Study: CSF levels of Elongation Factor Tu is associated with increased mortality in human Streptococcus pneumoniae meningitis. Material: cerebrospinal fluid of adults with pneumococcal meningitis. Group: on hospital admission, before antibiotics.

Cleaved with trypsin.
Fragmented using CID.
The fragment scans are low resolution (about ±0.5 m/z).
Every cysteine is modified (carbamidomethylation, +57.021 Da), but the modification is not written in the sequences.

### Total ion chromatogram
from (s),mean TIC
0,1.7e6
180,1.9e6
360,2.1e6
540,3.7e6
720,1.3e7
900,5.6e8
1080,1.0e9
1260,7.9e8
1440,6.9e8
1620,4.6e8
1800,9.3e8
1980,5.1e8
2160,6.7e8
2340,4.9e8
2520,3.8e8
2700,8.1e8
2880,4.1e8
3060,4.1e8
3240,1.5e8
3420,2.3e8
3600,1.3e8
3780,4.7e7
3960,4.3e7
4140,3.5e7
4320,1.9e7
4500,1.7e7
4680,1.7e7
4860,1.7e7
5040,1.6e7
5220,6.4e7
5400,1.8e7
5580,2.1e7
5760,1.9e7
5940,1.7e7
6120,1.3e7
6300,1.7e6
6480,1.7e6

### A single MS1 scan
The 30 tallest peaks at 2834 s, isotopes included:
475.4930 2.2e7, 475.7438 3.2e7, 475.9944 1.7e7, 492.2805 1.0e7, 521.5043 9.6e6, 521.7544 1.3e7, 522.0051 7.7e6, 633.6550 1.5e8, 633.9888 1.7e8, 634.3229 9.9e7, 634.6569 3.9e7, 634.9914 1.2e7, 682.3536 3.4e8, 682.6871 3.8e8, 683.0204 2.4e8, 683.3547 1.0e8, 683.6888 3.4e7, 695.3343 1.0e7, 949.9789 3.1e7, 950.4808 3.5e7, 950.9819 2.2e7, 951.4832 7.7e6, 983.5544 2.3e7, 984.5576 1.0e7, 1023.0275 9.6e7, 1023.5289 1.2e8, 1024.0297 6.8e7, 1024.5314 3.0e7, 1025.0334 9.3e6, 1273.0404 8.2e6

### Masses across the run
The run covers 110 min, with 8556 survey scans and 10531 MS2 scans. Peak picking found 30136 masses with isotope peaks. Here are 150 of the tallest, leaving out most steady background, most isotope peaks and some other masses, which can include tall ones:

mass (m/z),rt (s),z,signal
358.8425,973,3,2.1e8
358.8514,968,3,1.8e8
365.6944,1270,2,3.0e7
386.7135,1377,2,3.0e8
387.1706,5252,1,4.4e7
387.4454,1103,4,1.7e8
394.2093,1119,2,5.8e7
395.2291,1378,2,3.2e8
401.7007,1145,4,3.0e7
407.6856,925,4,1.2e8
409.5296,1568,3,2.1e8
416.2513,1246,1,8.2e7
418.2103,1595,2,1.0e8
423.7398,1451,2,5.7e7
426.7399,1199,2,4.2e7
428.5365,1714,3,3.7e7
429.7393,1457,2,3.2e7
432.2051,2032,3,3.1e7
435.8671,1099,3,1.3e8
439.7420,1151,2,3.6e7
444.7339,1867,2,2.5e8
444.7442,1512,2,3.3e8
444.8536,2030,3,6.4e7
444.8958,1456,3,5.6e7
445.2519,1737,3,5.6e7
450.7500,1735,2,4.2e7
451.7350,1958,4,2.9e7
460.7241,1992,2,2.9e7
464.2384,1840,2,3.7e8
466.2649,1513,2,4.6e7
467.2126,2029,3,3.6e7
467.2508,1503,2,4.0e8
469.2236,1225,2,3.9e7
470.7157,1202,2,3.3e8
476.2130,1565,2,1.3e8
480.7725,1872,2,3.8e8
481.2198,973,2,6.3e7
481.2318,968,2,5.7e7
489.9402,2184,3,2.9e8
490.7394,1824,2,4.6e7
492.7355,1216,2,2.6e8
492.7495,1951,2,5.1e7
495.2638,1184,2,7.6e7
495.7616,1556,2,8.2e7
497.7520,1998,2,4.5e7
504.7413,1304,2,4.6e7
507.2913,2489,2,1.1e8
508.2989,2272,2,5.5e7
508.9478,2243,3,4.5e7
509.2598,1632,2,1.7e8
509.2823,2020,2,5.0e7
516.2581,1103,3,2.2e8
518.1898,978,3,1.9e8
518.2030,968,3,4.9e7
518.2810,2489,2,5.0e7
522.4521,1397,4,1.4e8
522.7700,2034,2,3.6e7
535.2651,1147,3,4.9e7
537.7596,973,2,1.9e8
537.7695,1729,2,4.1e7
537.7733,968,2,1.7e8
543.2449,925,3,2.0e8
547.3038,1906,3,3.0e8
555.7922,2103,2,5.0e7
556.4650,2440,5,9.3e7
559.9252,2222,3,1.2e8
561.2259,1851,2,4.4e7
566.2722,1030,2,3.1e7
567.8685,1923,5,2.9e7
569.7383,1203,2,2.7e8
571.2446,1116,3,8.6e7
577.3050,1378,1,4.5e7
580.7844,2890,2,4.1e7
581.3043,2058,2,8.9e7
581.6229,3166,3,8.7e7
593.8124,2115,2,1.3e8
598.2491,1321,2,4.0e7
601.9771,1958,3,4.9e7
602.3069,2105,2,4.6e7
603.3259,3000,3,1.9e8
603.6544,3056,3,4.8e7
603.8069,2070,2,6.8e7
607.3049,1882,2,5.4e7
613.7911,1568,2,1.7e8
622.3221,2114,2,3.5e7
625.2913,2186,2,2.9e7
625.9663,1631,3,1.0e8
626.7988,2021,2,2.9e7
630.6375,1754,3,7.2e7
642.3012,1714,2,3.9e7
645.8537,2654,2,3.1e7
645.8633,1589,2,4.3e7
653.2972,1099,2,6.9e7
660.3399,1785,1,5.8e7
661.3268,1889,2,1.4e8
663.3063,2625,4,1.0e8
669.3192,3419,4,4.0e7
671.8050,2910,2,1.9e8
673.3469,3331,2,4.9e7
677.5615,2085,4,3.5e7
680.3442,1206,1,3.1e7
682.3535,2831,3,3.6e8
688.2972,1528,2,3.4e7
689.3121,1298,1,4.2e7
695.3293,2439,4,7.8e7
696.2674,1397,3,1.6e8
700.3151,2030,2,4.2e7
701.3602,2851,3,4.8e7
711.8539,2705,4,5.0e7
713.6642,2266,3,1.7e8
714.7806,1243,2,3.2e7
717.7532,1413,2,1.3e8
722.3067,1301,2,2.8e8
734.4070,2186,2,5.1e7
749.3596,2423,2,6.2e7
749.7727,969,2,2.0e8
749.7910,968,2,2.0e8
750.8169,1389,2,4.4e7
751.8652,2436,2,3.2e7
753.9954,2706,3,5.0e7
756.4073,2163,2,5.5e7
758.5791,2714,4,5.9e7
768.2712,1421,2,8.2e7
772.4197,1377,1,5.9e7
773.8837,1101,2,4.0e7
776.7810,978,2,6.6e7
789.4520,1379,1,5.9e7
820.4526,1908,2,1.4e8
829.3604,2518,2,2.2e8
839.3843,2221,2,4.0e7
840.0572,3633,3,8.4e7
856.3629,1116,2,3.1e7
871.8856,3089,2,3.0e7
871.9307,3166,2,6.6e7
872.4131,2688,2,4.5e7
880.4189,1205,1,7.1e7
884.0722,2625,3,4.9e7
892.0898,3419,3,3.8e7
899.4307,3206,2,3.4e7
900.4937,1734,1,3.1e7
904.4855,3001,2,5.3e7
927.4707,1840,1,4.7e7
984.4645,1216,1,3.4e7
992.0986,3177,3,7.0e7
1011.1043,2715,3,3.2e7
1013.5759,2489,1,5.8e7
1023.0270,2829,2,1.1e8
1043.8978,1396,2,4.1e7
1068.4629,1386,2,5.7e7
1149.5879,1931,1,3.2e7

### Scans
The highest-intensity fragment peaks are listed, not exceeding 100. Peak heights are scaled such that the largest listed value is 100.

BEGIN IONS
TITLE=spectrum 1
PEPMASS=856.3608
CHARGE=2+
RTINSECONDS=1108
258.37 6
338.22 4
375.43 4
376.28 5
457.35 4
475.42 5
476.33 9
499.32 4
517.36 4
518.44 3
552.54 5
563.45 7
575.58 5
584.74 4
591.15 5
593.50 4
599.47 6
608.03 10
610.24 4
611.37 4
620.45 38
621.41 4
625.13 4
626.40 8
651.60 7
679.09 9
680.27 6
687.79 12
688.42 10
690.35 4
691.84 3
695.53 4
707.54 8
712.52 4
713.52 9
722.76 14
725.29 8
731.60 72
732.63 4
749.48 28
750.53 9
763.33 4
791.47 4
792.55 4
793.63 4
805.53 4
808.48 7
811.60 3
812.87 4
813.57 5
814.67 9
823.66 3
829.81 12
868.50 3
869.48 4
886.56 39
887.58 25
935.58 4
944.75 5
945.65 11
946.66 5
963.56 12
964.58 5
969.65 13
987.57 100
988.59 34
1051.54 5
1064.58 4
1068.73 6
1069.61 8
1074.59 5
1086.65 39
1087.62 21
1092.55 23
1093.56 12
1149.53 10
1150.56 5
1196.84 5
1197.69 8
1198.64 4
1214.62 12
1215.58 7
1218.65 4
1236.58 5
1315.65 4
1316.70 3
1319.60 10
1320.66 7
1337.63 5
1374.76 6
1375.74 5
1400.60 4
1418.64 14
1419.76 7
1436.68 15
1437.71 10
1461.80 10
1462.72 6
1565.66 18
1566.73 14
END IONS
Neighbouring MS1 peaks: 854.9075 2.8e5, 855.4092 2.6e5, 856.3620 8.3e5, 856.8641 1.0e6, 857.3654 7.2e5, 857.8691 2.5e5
Marked peaks:
mz,ion
476.33,y4
563.45,y5
620.45,y6
749.48,y7
886.56,y8
987.57,y9
1086.65,y10
1214.62,y11
608.03,y11^2+
1374.76,y12
687.79,y12^2+
1461.80,y13
731.60,y13^2+
338.22,b3
626.40,b5
725.29,b6
963.56,b8
1092.55,b9
1149.53,b10
1236.58,b11
1337.63,b12
1436.68,b13
1565.66,b14
868.50,y8-H2O
869.48,y8-NH3
969.65,y9-H2O
1069.61,y10-NH3
1197.69,y11-NH3
679.09,y12-H2O^2+
808.48,b7-H2O
1074.59,b9-H2O
1218.65,b11-H2O
1319.60,b12-H2O
1418.64,b13-H2O
1064.58,a9
621.41,y6 iso1
750.53,y7 iso1
887.58,y8 iso1
964.58,b8 iso1
988.59,y9 iso1
1087.62,y10 iso1
1093.56,b9 iso1
1150.56,b10 iso1
1198.64,y11-NH3 iso1
1215.58,y11 iso1
1375.74,y12 iso1
1437.71,b13 iso1
1462.72,y13 iso1
1566.73,b14 iso1
Putative IDs:
  SYSCQVTHEGSTVEK: 99%

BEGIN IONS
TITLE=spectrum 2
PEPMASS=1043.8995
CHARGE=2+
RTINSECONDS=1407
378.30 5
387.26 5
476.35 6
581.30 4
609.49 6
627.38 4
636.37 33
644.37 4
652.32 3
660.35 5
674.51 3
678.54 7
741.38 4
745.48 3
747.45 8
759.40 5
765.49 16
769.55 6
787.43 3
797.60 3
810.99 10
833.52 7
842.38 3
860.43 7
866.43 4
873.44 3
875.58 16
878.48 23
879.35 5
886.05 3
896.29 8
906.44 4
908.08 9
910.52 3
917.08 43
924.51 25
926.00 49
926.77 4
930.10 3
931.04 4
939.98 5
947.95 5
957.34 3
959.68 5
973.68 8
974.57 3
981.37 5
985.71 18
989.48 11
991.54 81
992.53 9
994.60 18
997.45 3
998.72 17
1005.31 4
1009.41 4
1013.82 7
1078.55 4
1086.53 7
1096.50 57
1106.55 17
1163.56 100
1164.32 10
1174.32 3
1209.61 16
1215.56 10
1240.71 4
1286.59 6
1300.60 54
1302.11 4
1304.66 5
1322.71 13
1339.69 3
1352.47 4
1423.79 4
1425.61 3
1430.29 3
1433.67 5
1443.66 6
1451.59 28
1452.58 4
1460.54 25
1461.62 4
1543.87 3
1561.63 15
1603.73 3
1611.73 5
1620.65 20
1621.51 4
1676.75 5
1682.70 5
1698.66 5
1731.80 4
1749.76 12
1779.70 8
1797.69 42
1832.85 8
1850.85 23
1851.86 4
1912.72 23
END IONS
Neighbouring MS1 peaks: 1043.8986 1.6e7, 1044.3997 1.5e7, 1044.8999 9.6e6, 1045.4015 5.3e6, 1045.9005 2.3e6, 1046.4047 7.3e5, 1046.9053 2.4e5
Marked peaks:
mz,ion
476.35,y4
636.37,y5
765.49,y6
878.48,y7
991.54,y8
1106.55,y9
1163.56,y10
1300.60,y11
1460.54,y12
1620.65,y13
810.99,y13^2+
1749.76,y14
875.58,y14^2+
1850.85,y15
926.00,y15^2+
994.60,y16^2+
627.38,b5
787.43,b6
924.51,b7
981.37,b8
1096.50,b9
1209.61,b10
1322.71,b11
1451.59,b12
1611.73,b13
1682.70,b14
1797.69,b15
1912.72,b16
387.26,y3-H2O
747.45,y6-H2O
860.43,y7-H2O
1443.66,y12-NH3
1603.73,y13-NH3
1731.80,y14-H2O
1832.85,y15-H2O
917.08,y15-H2O^2+
985.71,y16-H2O^2+
609.49,b5-H2O
769.55,b6-H2O
906.44,b7-H2O
1078.55,b9-H2O
1304.66,b11-H2O
1433.67,b12-H2O
1779.70,b15-H2O
759.40,a6
896.29,a7
879.35,y7 iso1
992.53,y8 iso1
1452.58,b12 iso1
1461.62,y12 iso1
1621.51,y13 iso1
1851.86,y15 iso1
Putative IDs:
  VHTECCHGDLLECADDR: 99%

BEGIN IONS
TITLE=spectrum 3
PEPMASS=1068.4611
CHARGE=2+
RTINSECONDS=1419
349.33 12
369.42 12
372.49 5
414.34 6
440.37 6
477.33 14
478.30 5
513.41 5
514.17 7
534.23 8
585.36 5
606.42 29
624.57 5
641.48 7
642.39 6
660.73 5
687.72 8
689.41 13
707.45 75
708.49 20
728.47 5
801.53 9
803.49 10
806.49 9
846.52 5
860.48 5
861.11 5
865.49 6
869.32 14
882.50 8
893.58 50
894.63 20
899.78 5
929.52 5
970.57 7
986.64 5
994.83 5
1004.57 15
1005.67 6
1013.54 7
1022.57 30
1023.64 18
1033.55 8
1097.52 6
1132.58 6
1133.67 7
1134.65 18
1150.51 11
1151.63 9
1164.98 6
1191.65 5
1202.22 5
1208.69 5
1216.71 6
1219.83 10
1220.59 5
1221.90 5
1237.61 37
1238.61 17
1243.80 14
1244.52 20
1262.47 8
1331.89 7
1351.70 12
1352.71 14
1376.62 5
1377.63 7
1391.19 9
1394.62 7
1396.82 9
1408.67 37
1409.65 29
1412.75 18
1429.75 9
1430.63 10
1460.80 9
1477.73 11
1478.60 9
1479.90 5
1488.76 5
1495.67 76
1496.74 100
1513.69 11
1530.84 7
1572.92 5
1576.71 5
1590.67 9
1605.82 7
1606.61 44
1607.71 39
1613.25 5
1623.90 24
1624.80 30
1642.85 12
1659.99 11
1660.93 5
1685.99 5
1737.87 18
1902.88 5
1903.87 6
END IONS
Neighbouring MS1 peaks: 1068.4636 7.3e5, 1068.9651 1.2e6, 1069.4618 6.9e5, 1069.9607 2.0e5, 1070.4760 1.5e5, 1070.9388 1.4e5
Marked peaks:
mz,ion
349.33,y3
477.33,y4
606.42,y5
707.45,y6
806.49,y7
893.58,y8
1022.57,y9
1150.51,y10
1237.61,y11
1351.70,y12
1408.67,y13
1495.67,y14
1623.90,y15
869.32,y16^2+
513.41,b5
641.48,b6
728.47,b7
986.64,b10
1243.80,b12
1429.75,b14
1530.84,b15
1659.99,b16
1902.88,b18
689.41,y6-H2O
1004.57,y9-H2O
1132.58,y10-H2O
1133.67,y10-NH3
1477.73,y14-H2O
1605.82,y15-H2O
803.49,y15-H2O^2+
1903.87,y18-H2O
624.57,b6-NH3
882.50,b9-NH3
1097.52,b11-NH3
1412.75,b14-NH3
1513.69,b15-NH3
1642.85,b16-NH3
478.30,y4 iso1
708.49,y6 iso1
894.63,y8 iso1
1023.64,y9 iso1
1151.63,y10 iso1
1238.61,y11 iso1
1409.65,y13 iso1
1478.60,y14-H2O iso1
1660.93,b16 iso1
Putative IDs:
  VDNALQSGNSQESVTEQDSK: 99%

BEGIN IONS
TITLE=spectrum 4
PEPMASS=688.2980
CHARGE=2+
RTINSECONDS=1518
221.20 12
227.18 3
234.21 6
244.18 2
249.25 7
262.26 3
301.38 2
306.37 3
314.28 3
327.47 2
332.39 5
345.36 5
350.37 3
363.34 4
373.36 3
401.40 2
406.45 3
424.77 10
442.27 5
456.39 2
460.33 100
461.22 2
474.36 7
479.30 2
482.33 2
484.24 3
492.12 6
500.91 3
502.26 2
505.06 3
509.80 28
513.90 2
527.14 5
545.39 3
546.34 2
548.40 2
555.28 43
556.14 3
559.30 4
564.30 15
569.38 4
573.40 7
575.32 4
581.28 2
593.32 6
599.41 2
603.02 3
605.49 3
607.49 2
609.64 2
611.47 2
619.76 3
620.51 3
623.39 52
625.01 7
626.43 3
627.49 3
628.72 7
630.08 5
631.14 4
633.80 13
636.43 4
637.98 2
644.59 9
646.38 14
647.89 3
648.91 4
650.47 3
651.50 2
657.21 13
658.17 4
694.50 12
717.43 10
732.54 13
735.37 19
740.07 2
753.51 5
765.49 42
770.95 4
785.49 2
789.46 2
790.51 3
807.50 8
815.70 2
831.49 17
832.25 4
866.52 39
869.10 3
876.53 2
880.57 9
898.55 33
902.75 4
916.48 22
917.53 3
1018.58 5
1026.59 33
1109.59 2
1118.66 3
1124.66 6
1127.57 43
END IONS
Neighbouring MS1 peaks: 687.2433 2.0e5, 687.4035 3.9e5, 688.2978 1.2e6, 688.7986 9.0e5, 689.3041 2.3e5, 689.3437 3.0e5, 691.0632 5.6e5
Marked peaks:
mz,ion
234.21,y2
363.34,y3
460.33,y4
623.39,y5
694.50,y6
765.49,y7
866.52,y8
1026.59,y9
1127.57,y10
564.30,y10^2+
249.25,b2
350.37,b3
753.51,b7
916.48,b8
442.27,y4-H2O
424.77,y8-H2O^2+
1109.59,y10-H2O
593.32,b5-H2O
735.37,b7-H2O
898.55,b8-H2O
221.20,a2
482.33,a4
461.22,y4 iso1
917.53,b8 iso1
Putative IDs:
  TFTCTAAYPESK: 99%

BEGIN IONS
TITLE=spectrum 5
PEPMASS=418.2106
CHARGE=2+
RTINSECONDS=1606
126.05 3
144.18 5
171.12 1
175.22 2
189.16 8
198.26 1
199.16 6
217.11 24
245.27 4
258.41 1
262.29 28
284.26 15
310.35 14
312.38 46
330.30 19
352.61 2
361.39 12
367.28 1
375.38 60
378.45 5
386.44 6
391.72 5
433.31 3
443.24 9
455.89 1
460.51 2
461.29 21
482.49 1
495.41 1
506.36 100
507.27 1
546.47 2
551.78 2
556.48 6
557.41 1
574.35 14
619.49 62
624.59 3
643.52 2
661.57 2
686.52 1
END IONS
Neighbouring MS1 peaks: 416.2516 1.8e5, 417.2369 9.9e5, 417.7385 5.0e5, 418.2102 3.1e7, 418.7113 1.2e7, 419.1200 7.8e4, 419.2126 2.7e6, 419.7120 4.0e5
Marked peaks:
mz,ion
175.22,y1
262.29,y2
375.38,y3
506.36,y4
619.49,y5
310.35,y5^2+
217.11,b2
330.30,b3
461.29,b4
574.35,b5
245.27,y2-NH3
199.16,b2-H2O
312.38,b3-H2O
443.24,b4-H2O
556.48,b5-H2O
189.16,a2
433.31,a4
507.27,y4 iso1
557.41,b5-H2O iso1
Putative IDs:
  DTLMISR: 99%

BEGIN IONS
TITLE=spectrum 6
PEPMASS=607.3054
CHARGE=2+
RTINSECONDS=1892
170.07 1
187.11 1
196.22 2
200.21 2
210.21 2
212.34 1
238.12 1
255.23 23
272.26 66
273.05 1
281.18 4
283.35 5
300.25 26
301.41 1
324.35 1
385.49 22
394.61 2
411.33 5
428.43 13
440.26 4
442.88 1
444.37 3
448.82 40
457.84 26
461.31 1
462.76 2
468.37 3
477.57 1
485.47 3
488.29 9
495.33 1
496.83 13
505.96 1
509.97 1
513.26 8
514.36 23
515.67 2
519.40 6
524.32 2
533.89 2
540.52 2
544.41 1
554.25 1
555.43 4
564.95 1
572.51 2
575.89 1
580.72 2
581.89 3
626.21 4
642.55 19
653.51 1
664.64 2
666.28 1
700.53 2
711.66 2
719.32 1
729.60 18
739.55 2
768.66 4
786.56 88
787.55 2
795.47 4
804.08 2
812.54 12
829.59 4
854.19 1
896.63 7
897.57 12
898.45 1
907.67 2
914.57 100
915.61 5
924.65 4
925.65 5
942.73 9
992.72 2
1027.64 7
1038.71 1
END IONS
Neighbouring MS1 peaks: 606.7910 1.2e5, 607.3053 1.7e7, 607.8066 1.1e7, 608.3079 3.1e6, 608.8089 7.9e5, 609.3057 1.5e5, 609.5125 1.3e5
Marked peaks:
mz,ion
385.49,y3
514.36,y4
642.55,y5
729.60,y6
786.56,y7
914.57,y8
457.84,y8^2+
1027.64,y9
300.25,b2
428.43,b3
485.47,b4
572.51,b5
829.59,b7
942.73,b8
255.23,y2-NH3
711.66,y6-H2O
768.66,y7-H2O
896.63,y8-H2O
897.57,y8-NH3
448.82,y8-H2O^2+
411.33,b3-NH3
468.37,b4-NH3
555.43,b5-NH3
812.54,b7-NH3
924.65,b8-H2O
925.65,b8-NH3
272.26,y2 or a2
787.55,y7 iso1
898.45,y8-NH3 iso1
915.61,y8 iso1
Putative IDs:
  WLQGSQELPR: 99%

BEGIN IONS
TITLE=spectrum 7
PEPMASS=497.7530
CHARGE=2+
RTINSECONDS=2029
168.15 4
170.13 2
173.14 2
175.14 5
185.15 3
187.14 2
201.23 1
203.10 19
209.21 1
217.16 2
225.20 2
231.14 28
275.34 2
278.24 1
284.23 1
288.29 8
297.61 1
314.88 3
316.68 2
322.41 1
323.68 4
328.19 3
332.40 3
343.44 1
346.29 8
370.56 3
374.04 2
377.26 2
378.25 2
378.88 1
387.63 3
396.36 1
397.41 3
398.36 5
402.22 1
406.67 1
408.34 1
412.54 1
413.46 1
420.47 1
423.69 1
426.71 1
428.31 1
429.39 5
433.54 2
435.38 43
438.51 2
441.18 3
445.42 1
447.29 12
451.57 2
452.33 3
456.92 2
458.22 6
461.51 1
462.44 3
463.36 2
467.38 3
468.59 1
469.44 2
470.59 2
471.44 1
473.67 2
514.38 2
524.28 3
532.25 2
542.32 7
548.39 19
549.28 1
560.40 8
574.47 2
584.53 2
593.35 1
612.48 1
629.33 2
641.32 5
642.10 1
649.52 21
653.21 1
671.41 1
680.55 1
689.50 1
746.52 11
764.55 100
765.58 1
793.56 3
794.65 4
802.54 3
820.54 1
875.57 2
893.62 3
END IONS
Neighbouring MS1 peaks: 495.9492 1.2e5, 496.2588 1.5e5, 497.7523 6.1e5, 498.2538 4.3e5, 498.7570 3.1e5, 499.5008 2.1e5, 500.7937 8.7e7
Marked peaks:
mz,ion
175.14,y1
288.29,y2
435.38,y3
548.39,y4
649.52,y5
764.55,y6
893.62,y7
231.14,b2
346.29,b3
447.29,b4
560.40,b5
746.52,y6-H2O
328.19,b3-H2O
429.39,b4-H2O
542.32,b5-H2O
802.54,b7-H2O
203.10,a2
549.28,y4 iso1
765.58,y6 iso1
Putative IDs:
  TEDTIFLR: 99%

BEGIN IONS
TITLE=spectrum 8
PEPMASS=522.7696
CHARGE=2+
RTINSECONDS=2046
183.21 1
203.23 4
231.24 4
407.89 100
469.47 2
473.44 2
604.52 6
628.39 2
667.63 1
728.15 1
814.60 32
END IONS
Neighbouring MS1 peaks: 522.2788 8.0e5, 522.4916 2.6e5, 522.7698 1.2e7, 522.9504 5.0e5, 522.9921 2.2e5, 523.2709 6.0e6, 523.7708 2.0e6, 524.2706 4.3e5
Marked peaks:
mz,ion
604.52,y5
814.60,y7
407.89,y7^2+
473.44,y8^2+
231.24,b2
203.23,a2
Putative IDs:
  VMPICLPSK: 90%

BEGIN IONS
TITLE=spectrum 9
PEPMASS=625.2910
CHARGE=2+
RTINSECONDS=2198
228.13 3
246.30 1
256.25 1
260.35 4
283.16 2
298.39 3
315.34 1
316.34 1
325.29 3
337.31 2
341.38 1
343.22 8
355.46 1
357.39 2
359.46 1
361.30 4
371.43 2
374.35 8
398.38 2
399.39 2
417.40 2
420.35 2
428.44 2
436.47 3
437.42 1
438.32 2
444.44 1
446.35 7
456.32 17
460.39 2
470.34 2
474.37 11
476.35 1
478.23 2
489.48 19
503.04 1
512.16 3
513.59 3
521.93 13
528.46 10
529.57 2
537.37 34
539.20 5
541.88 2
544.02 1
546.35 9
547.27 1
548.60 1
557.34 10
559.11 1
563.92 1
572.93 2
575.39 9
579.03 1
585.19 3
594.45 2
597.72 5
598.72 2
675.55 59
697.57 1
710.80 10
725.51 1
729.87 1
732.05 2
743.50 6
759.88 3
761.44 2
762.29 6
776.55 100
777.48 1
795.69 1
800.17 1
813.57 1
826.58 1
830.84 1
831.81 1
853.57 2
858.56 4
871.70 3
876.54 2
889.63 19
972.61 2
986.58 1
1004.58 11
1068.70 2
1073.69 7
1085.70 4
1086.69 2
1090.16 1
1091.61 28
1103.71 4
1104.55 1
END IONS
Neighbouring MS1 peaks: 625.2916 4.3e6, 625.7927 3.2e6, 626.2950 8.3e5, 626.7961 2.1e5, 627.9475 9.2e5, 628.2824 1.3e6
Marked peaks:
mz,ion
260.35,y2
374.35,y3
489.48,y4
675.55,y5
776.55,y6
889.63,y7
1004.58,y8
1091.61,y9
546.35,y9^2+
361.30,b4
474.37,b5
575.39,b6
1103.71,b10
871.70,y7-H2O
1073.69,y9-H2O
537.37,y9-H2O^2+
343.22,b4-H2O
456.32,b5-H2O
557.34,b6-H2O
743.50,b7-H2O
858.56,b8-H2O
972.61,b9-H2O
1085.70,b10-H2O
446.35,a5
777.48,y6 iso1
1104.55,b10 iso1
Putative IDs:
  SASDLTWDNLK: 99%

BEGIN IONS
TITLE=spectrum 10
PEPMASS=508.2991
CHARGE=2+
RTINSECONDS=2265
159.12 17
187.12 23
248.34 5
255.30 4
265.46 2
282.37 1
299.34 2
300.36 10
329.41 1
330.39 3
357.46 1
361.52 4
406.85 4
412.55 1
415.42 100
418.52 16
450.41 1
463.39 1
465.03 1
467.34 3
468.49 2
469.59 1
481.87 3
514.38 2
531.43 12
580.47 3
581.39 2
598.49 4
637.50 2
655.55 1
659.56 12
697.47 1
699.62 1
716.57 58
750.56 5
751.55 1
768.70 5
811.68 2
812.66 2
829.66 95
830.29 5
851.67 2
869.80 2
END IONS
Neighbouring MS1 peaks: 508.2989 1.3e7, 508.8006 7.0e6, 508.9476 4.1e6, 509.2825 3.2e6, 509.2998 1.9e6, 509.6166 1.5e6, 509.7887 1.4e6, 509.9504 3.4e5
Marked peaks:
mz,ion
248.34,y2
361.52,y3
418.52,y4
531.43,y5
659.56,y6
330.39,y6^2+
716.57,y7
829.66,y8
415.42,y8^2+
187.12,b2
300.36,b3
598.49,b6
655.55,b7
768.70,b8
869.80,b9
467.34,b5-H2O
580.47,b6-H2O
637.50,b7-H2O
750.56,b8-H2O
159.12,a2
Putative IDs:
  SVLGQLGITK: 99%

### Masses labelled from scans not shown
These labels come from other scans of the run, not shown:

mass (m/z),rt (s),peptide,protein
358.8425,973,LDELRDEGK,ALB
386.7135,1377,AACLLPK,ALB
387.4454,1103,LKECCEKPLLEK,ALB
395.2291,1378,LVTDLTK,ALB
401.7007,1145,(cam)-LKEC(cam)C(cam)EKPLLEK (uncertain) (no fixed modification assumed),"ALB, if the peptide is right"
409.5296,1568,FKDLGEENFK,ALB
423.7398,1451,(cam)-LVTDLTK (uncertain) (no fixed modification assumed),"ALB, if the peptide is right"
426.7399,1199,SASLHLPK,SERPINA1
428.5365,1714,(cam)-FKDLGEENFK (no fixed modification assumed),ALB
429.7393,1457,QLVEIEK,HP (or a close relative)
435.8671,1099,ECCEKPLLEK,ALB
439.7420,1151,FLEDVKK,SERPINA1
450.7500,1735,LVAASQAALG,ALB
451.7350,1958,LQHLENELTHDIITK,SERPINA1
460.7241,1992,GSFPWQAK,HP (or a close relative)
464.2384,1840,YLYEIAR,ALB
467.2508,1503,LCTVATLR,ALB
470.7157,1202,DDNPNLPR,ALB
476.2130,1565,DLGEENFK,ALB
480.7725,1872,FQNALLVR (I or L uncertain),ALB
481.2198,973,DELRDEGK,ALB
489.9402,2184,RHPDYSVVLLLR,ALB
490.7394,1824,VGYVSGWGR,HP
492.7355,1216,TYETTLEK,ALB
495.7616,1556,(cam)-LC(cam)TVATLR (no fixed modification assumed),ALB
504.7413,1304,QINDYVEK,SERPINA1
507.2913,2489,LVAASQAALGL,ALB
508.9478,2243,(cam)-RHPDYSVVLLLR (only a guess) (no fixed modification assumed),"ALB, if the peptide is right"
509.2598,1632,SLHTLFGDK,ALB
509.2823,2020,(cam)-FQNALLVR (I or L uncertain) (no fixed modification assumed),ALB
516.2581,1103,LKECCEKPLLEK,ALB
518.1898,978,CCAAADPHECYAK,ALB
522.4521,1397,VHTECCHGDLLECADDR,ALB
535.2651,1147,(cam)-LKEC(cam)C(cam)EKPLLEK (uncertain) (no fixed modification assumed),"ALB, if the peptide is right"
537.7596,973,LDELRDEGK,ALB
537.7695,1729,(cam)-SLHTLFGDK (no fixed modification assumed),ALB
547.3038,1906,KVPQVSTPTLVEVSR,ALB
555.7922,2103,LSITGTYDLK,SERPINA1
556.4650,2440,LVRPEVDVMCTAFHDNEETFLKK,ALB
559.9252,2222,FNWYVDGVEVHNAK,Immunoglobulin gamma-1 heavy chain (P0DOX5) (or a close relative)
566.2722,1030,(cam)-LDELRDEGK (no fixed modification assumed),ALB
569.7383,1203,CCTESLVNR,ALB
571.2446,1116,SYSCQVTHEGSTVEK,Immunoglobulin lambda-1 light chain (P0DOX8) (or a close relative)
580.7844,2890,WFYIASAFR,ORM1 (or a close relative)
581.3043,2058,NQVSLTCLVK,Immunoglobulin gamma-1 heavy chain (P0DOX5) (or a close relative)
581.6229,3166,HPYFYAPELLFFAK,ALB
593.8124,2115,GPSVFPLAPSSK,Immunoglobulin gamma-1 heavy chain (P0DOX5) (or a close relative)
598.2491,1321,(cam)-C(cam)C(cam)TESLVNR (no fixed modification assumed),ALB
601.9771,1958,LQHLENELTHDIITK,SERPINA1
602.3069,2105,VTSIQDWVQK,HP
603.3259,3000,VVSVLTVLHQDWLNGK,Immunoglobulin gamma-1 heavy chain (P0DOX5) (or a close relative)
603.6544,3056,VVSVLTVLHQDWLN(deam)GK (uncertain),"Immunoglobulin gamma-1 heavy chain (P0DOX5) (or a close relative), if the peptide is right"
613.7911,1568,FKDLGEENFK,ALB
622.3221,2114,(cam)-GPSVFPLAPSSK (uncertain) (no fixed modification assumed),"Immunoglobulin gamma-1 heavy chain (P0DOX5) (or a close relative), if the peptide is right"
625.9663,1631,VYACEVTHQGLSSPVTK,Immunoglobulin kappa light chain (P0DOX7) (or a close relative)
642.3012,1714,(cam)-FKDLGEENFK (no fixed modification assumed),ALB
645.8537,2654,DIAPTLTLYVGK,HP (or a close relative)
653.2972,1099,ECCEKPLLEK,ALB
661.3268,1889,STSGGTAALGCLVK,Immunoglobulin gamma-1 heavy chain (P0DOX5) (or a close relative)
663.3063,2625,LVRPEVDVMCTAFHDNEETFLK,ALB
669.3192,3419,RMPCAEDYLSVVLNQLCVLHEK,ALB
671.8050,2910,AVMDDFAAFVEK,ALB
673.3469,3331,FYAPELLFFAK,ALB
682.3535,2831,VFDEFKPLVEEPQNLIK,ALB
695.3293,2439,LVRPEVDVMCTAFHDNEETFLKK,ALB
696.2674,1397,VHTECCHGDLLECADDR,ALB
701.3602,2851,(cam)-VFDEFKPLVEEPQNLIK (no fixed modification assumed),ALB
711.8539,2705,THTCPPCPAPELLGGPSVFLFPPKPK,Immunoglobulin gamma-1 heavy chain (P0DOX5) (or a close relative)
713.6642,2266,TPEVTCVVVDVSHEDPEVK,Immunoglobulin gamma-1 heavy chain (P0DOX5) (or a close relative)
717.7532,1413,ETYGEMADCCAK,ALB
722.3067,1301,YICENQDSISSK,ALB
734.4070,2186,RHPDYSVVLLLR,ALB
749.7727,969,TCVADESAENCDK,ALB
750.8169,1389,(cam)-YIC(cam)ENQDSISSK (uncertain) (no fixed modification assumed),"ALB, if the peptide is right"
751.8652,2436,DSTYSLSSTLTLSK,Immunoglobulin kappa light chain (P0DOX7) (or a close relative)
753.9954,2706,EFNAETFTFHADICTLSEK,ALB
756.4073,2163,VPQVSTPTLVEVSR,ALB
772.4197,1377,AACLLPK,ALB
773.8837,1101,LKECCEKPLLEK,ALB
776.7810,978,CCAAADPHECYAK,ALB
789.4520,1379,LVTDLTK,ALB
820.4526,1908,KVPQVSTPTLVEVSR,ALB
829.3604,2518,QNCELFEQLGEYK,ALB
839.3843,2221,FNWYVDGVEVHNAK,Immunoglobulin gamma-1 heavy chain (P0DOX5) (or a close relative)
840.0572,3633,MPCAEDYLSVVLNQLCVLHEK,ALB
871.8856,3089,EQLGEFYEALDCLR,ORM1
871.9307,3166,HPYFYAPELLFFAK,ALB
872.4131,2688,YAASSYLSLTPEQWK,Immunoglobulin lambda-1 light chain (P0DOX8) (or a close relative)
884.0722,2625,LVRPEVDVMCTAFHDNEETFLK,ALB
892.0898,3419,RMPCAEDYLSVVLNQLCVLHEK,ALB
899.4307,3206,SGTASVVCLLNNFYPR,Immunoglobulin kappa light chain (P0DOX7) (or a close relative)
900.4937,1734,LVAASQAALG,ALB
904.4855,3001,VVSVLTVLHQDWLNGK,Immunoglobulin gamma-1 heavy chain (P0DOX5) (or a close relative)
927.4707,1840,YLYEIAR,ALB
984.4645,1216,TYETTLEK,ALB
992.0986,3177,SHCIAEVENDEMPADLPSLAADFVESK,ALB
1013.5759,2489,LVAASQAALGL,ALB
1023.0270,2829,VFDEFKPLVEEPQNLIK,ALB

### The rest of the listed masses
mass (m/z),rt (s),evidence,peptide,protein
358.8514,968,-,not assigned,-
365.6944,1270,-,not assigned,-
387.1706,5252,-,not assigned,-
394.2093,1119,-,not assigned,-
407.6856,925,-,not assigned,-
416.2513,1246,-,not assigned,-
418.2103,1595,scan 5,DTLMISR,Immunoglobulin gamma-1 heavy chain (P0DOX5) (or a close relative)
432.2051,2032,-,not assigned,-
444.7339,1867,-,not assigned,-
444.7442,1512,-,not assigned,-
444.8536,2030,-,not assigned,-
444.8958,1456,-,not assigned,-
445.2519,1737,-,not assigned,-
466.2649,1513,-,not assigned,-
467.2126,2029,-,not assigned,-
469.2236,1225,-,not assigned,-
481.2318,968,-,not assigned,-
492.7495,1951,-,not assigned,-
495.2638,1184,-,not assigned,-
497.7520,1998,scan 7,TEDTIFLR,ORM1 (or a close relative)
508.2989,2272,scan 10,SVLGQLGITK,SERPINA1
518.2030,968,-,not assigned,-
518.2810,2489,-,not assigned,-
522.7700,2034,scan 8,VMPICLPSK,HP (or a close relative)
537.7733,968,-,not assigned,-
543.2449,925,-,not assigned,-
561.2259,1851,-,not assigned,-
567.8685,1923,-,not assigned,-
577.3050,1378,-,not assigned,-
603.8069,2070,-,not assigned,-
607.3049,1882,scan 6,WLQGSQELPR,Immunoglobulin alpha-2 heavy chain (P0DOX2) (or a close relative)
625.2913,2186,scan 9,SASDLTWDNLK,TF
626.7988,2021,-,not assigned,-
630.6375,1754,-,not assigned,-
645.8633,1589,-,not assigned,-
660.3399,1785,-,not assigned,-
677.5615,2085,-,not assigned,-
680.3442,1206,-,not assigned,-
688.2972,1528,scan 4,TFTCTAAYPESK,IGHA1
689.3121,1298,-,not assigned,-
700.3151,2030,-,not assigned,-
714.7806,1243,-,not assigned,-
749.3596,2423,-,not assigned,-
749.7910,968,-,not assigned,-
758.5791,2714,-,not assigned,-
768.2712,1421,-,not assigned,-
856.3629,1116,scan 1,SYSCQVTHEGSTVEK,Immunoglobulin lambda-1 light chain (P0DOX8) (or a close relative)
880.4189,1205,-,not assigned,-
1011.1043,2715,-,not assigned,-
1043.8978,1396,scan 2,VHTECCHGDLLECADDR,ALB
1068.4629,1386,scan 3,VDNALQSGNSQESVTEQDSK,Immunoglobulin kappa light chain (P0DOX7) (or a close relative)
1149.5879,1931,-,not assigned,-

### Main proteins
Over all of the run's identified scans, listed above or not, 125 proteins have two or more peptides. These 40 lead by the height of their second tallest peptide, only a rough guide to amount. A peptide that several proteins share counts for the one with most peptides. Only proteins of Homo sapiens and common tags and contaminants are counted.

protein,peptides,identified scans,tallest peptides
"Albumin (ALB, P02768)",119,1017,4.6e8 4.0e8 4.0e8
Immunoglobulin gamma-1 heavy chain (P0DOX5),35,214,1.9e8 1.7e8 1.4e8
Immunoglobulin kappa light chain (P0DOX7),12,102,1.0e8 5.7e7 3.4e7
"Alpha-1-antitrypsin (SERPINA1, P01009)",42,152,5.5e7 5.0e7 4.9e7
"Haptoglobin (HP, P00738)",27,92,4.6e7 4.6e7 3.6e7
Immunoglobulin lambda-1 light chain (P0DOX8) (or a close relative),9,52,8.6e7 4.5e7 6.1e6
"Alpha-1-acid glycoprotein 1 (ORM1, P02763)",11,47,4.5e7 4.1e7 3.0e7
Immunoglobulin alpha-2 heavy chain (P0DOX2),15,27,5.4e7 3.3e7 2.1e7
"Serotransferrin (TF, P02787)",50,169,2.9e7 2.9e7 2.9e7
"Apolipoprotein A-I (APOA1, P02647)",20,52,2.3e7 2.1e7 1.6e7
"Immunoglobulin heavy constant gamma 3 (IGHG3, P01860)",5,28,2.4e7 2.1e7 1.4e7
"Immunoglobulin heavy constant alpha 1 (IGHA1, P01876)",8,36,3.4e7 2.0e7 1.6e7
"Apolipoprotein D (APOD, P05090)",7,17,2.0e7 1.5e7 1.0e7
"Beta-2-microglobulin (B2M, P61769)",5,17,1.6e7 1.4e7 9.4e6
"Alpha-2-macroglobulin (A2M, P01023)",68,156,1.2e7 1.1e7 9.5e6
"Vitamin D-binding protein (GC, P02774)",22,57,1.1e7 1.0e7 8.1e6
"Alpha-1-antichymotrypsin (SERPINA3, P01011)",19,36,1.5e7 1.0e7 9.6e6
"Hemopexin (HPX, P02790)",24,58,1.2e7 8.9e6 8.4e6
"Complement C3 (C3, P01024)",85,174,9.4e6 7.8e6 7.7e6
"Ceruloplasmin (CP, P00450)",34,74,8.2e6 7.8e6 6.9e6
"Apolipoprotein A-II (APOA2, P02652)",6,19,7.4e6 6.4e6 5.3e6
"Immunoglobulin kappa variable 3-20 (IGKV3-20, P01619)",5,9,1.0e7 6.4e6 4.4e6
"Alpha-1-acid glycoprotein 2 (ORM2, P19652)",6,16,1.5e7 6.2e6 3.3e6
"Fibrinogen gamma chain (FGG, P02679)",16,36,9.5e6 5.9e6 5.7e6
"Fibrinogen beta chain (FGB, P02675)",22,42,7.4e6 5.7e6 4.8e6
"Alpha-2-HS-glycoprotein (AHSG, P02765)",10,18,9.2e6 5.5e6 5.4e6
"Neutrophil defensin 3 (DEFA3, P59666) (or a close relative)",2,4,1.2e7 5.3e6
"Complement C4-B (C4B, P0C0L5)",62,117,7.0e6 4.8e6 4.6e6
"Fibrinogen alpha chain (FGA, P02671)",21,37,6.3e6 4.6e6 4.1e6
"Immunoglobulin heavy constant mu (IGHM, P01871)",16,31,4.8e6 4.2e6 3.9e6
"Antithrombin-III (SERPINC1, P01008)",22,30,4.0e6 3.9e6 3.4e6
"Apolipoprotein E (APOE, P02649)",15,19,5.6e6 3.9e6 3.4e6
"Prostaglandin-H2 D-isomerase (PTGDS, P41222)",7,15,5.8e6 3.7e6 3.5e6
"Immunoglobulin kappa variable 3D-11 (IGKV3D-11, A0A0A0MRZ8) (or a close relative)",3,6,6.1e6 3.5e6 5.6e5
"Complement factor B (CFB, P00751)",22,38,3.6e6 3.2e6 2.4e6
"Immunoglobulin heavy constant gamma 4 (IGHG4, P01861)",5,12,2.1e7 3.2e6 2.0e6
"Plasma protease C1 inhibitor (SERPING1, P05155)",13,23,3.9e6 3.0e6 2.6e6
"Immunoglobulin heavy constant gamma 2 (IGHG2, P01859)",2,16,2.3e7 2.9e6
"Immunoglobulin heavy variable 4-34 (IGHV4-34, P06331) (or a close relative)",3,6,8.2e6 2.8e6 1.5e6
"Immunoglobulin kappa variable 2D-26 (IGKV2D-26, A0A0A0MRZ7) (or a close relative)",2,2,8.2e6 2.8e6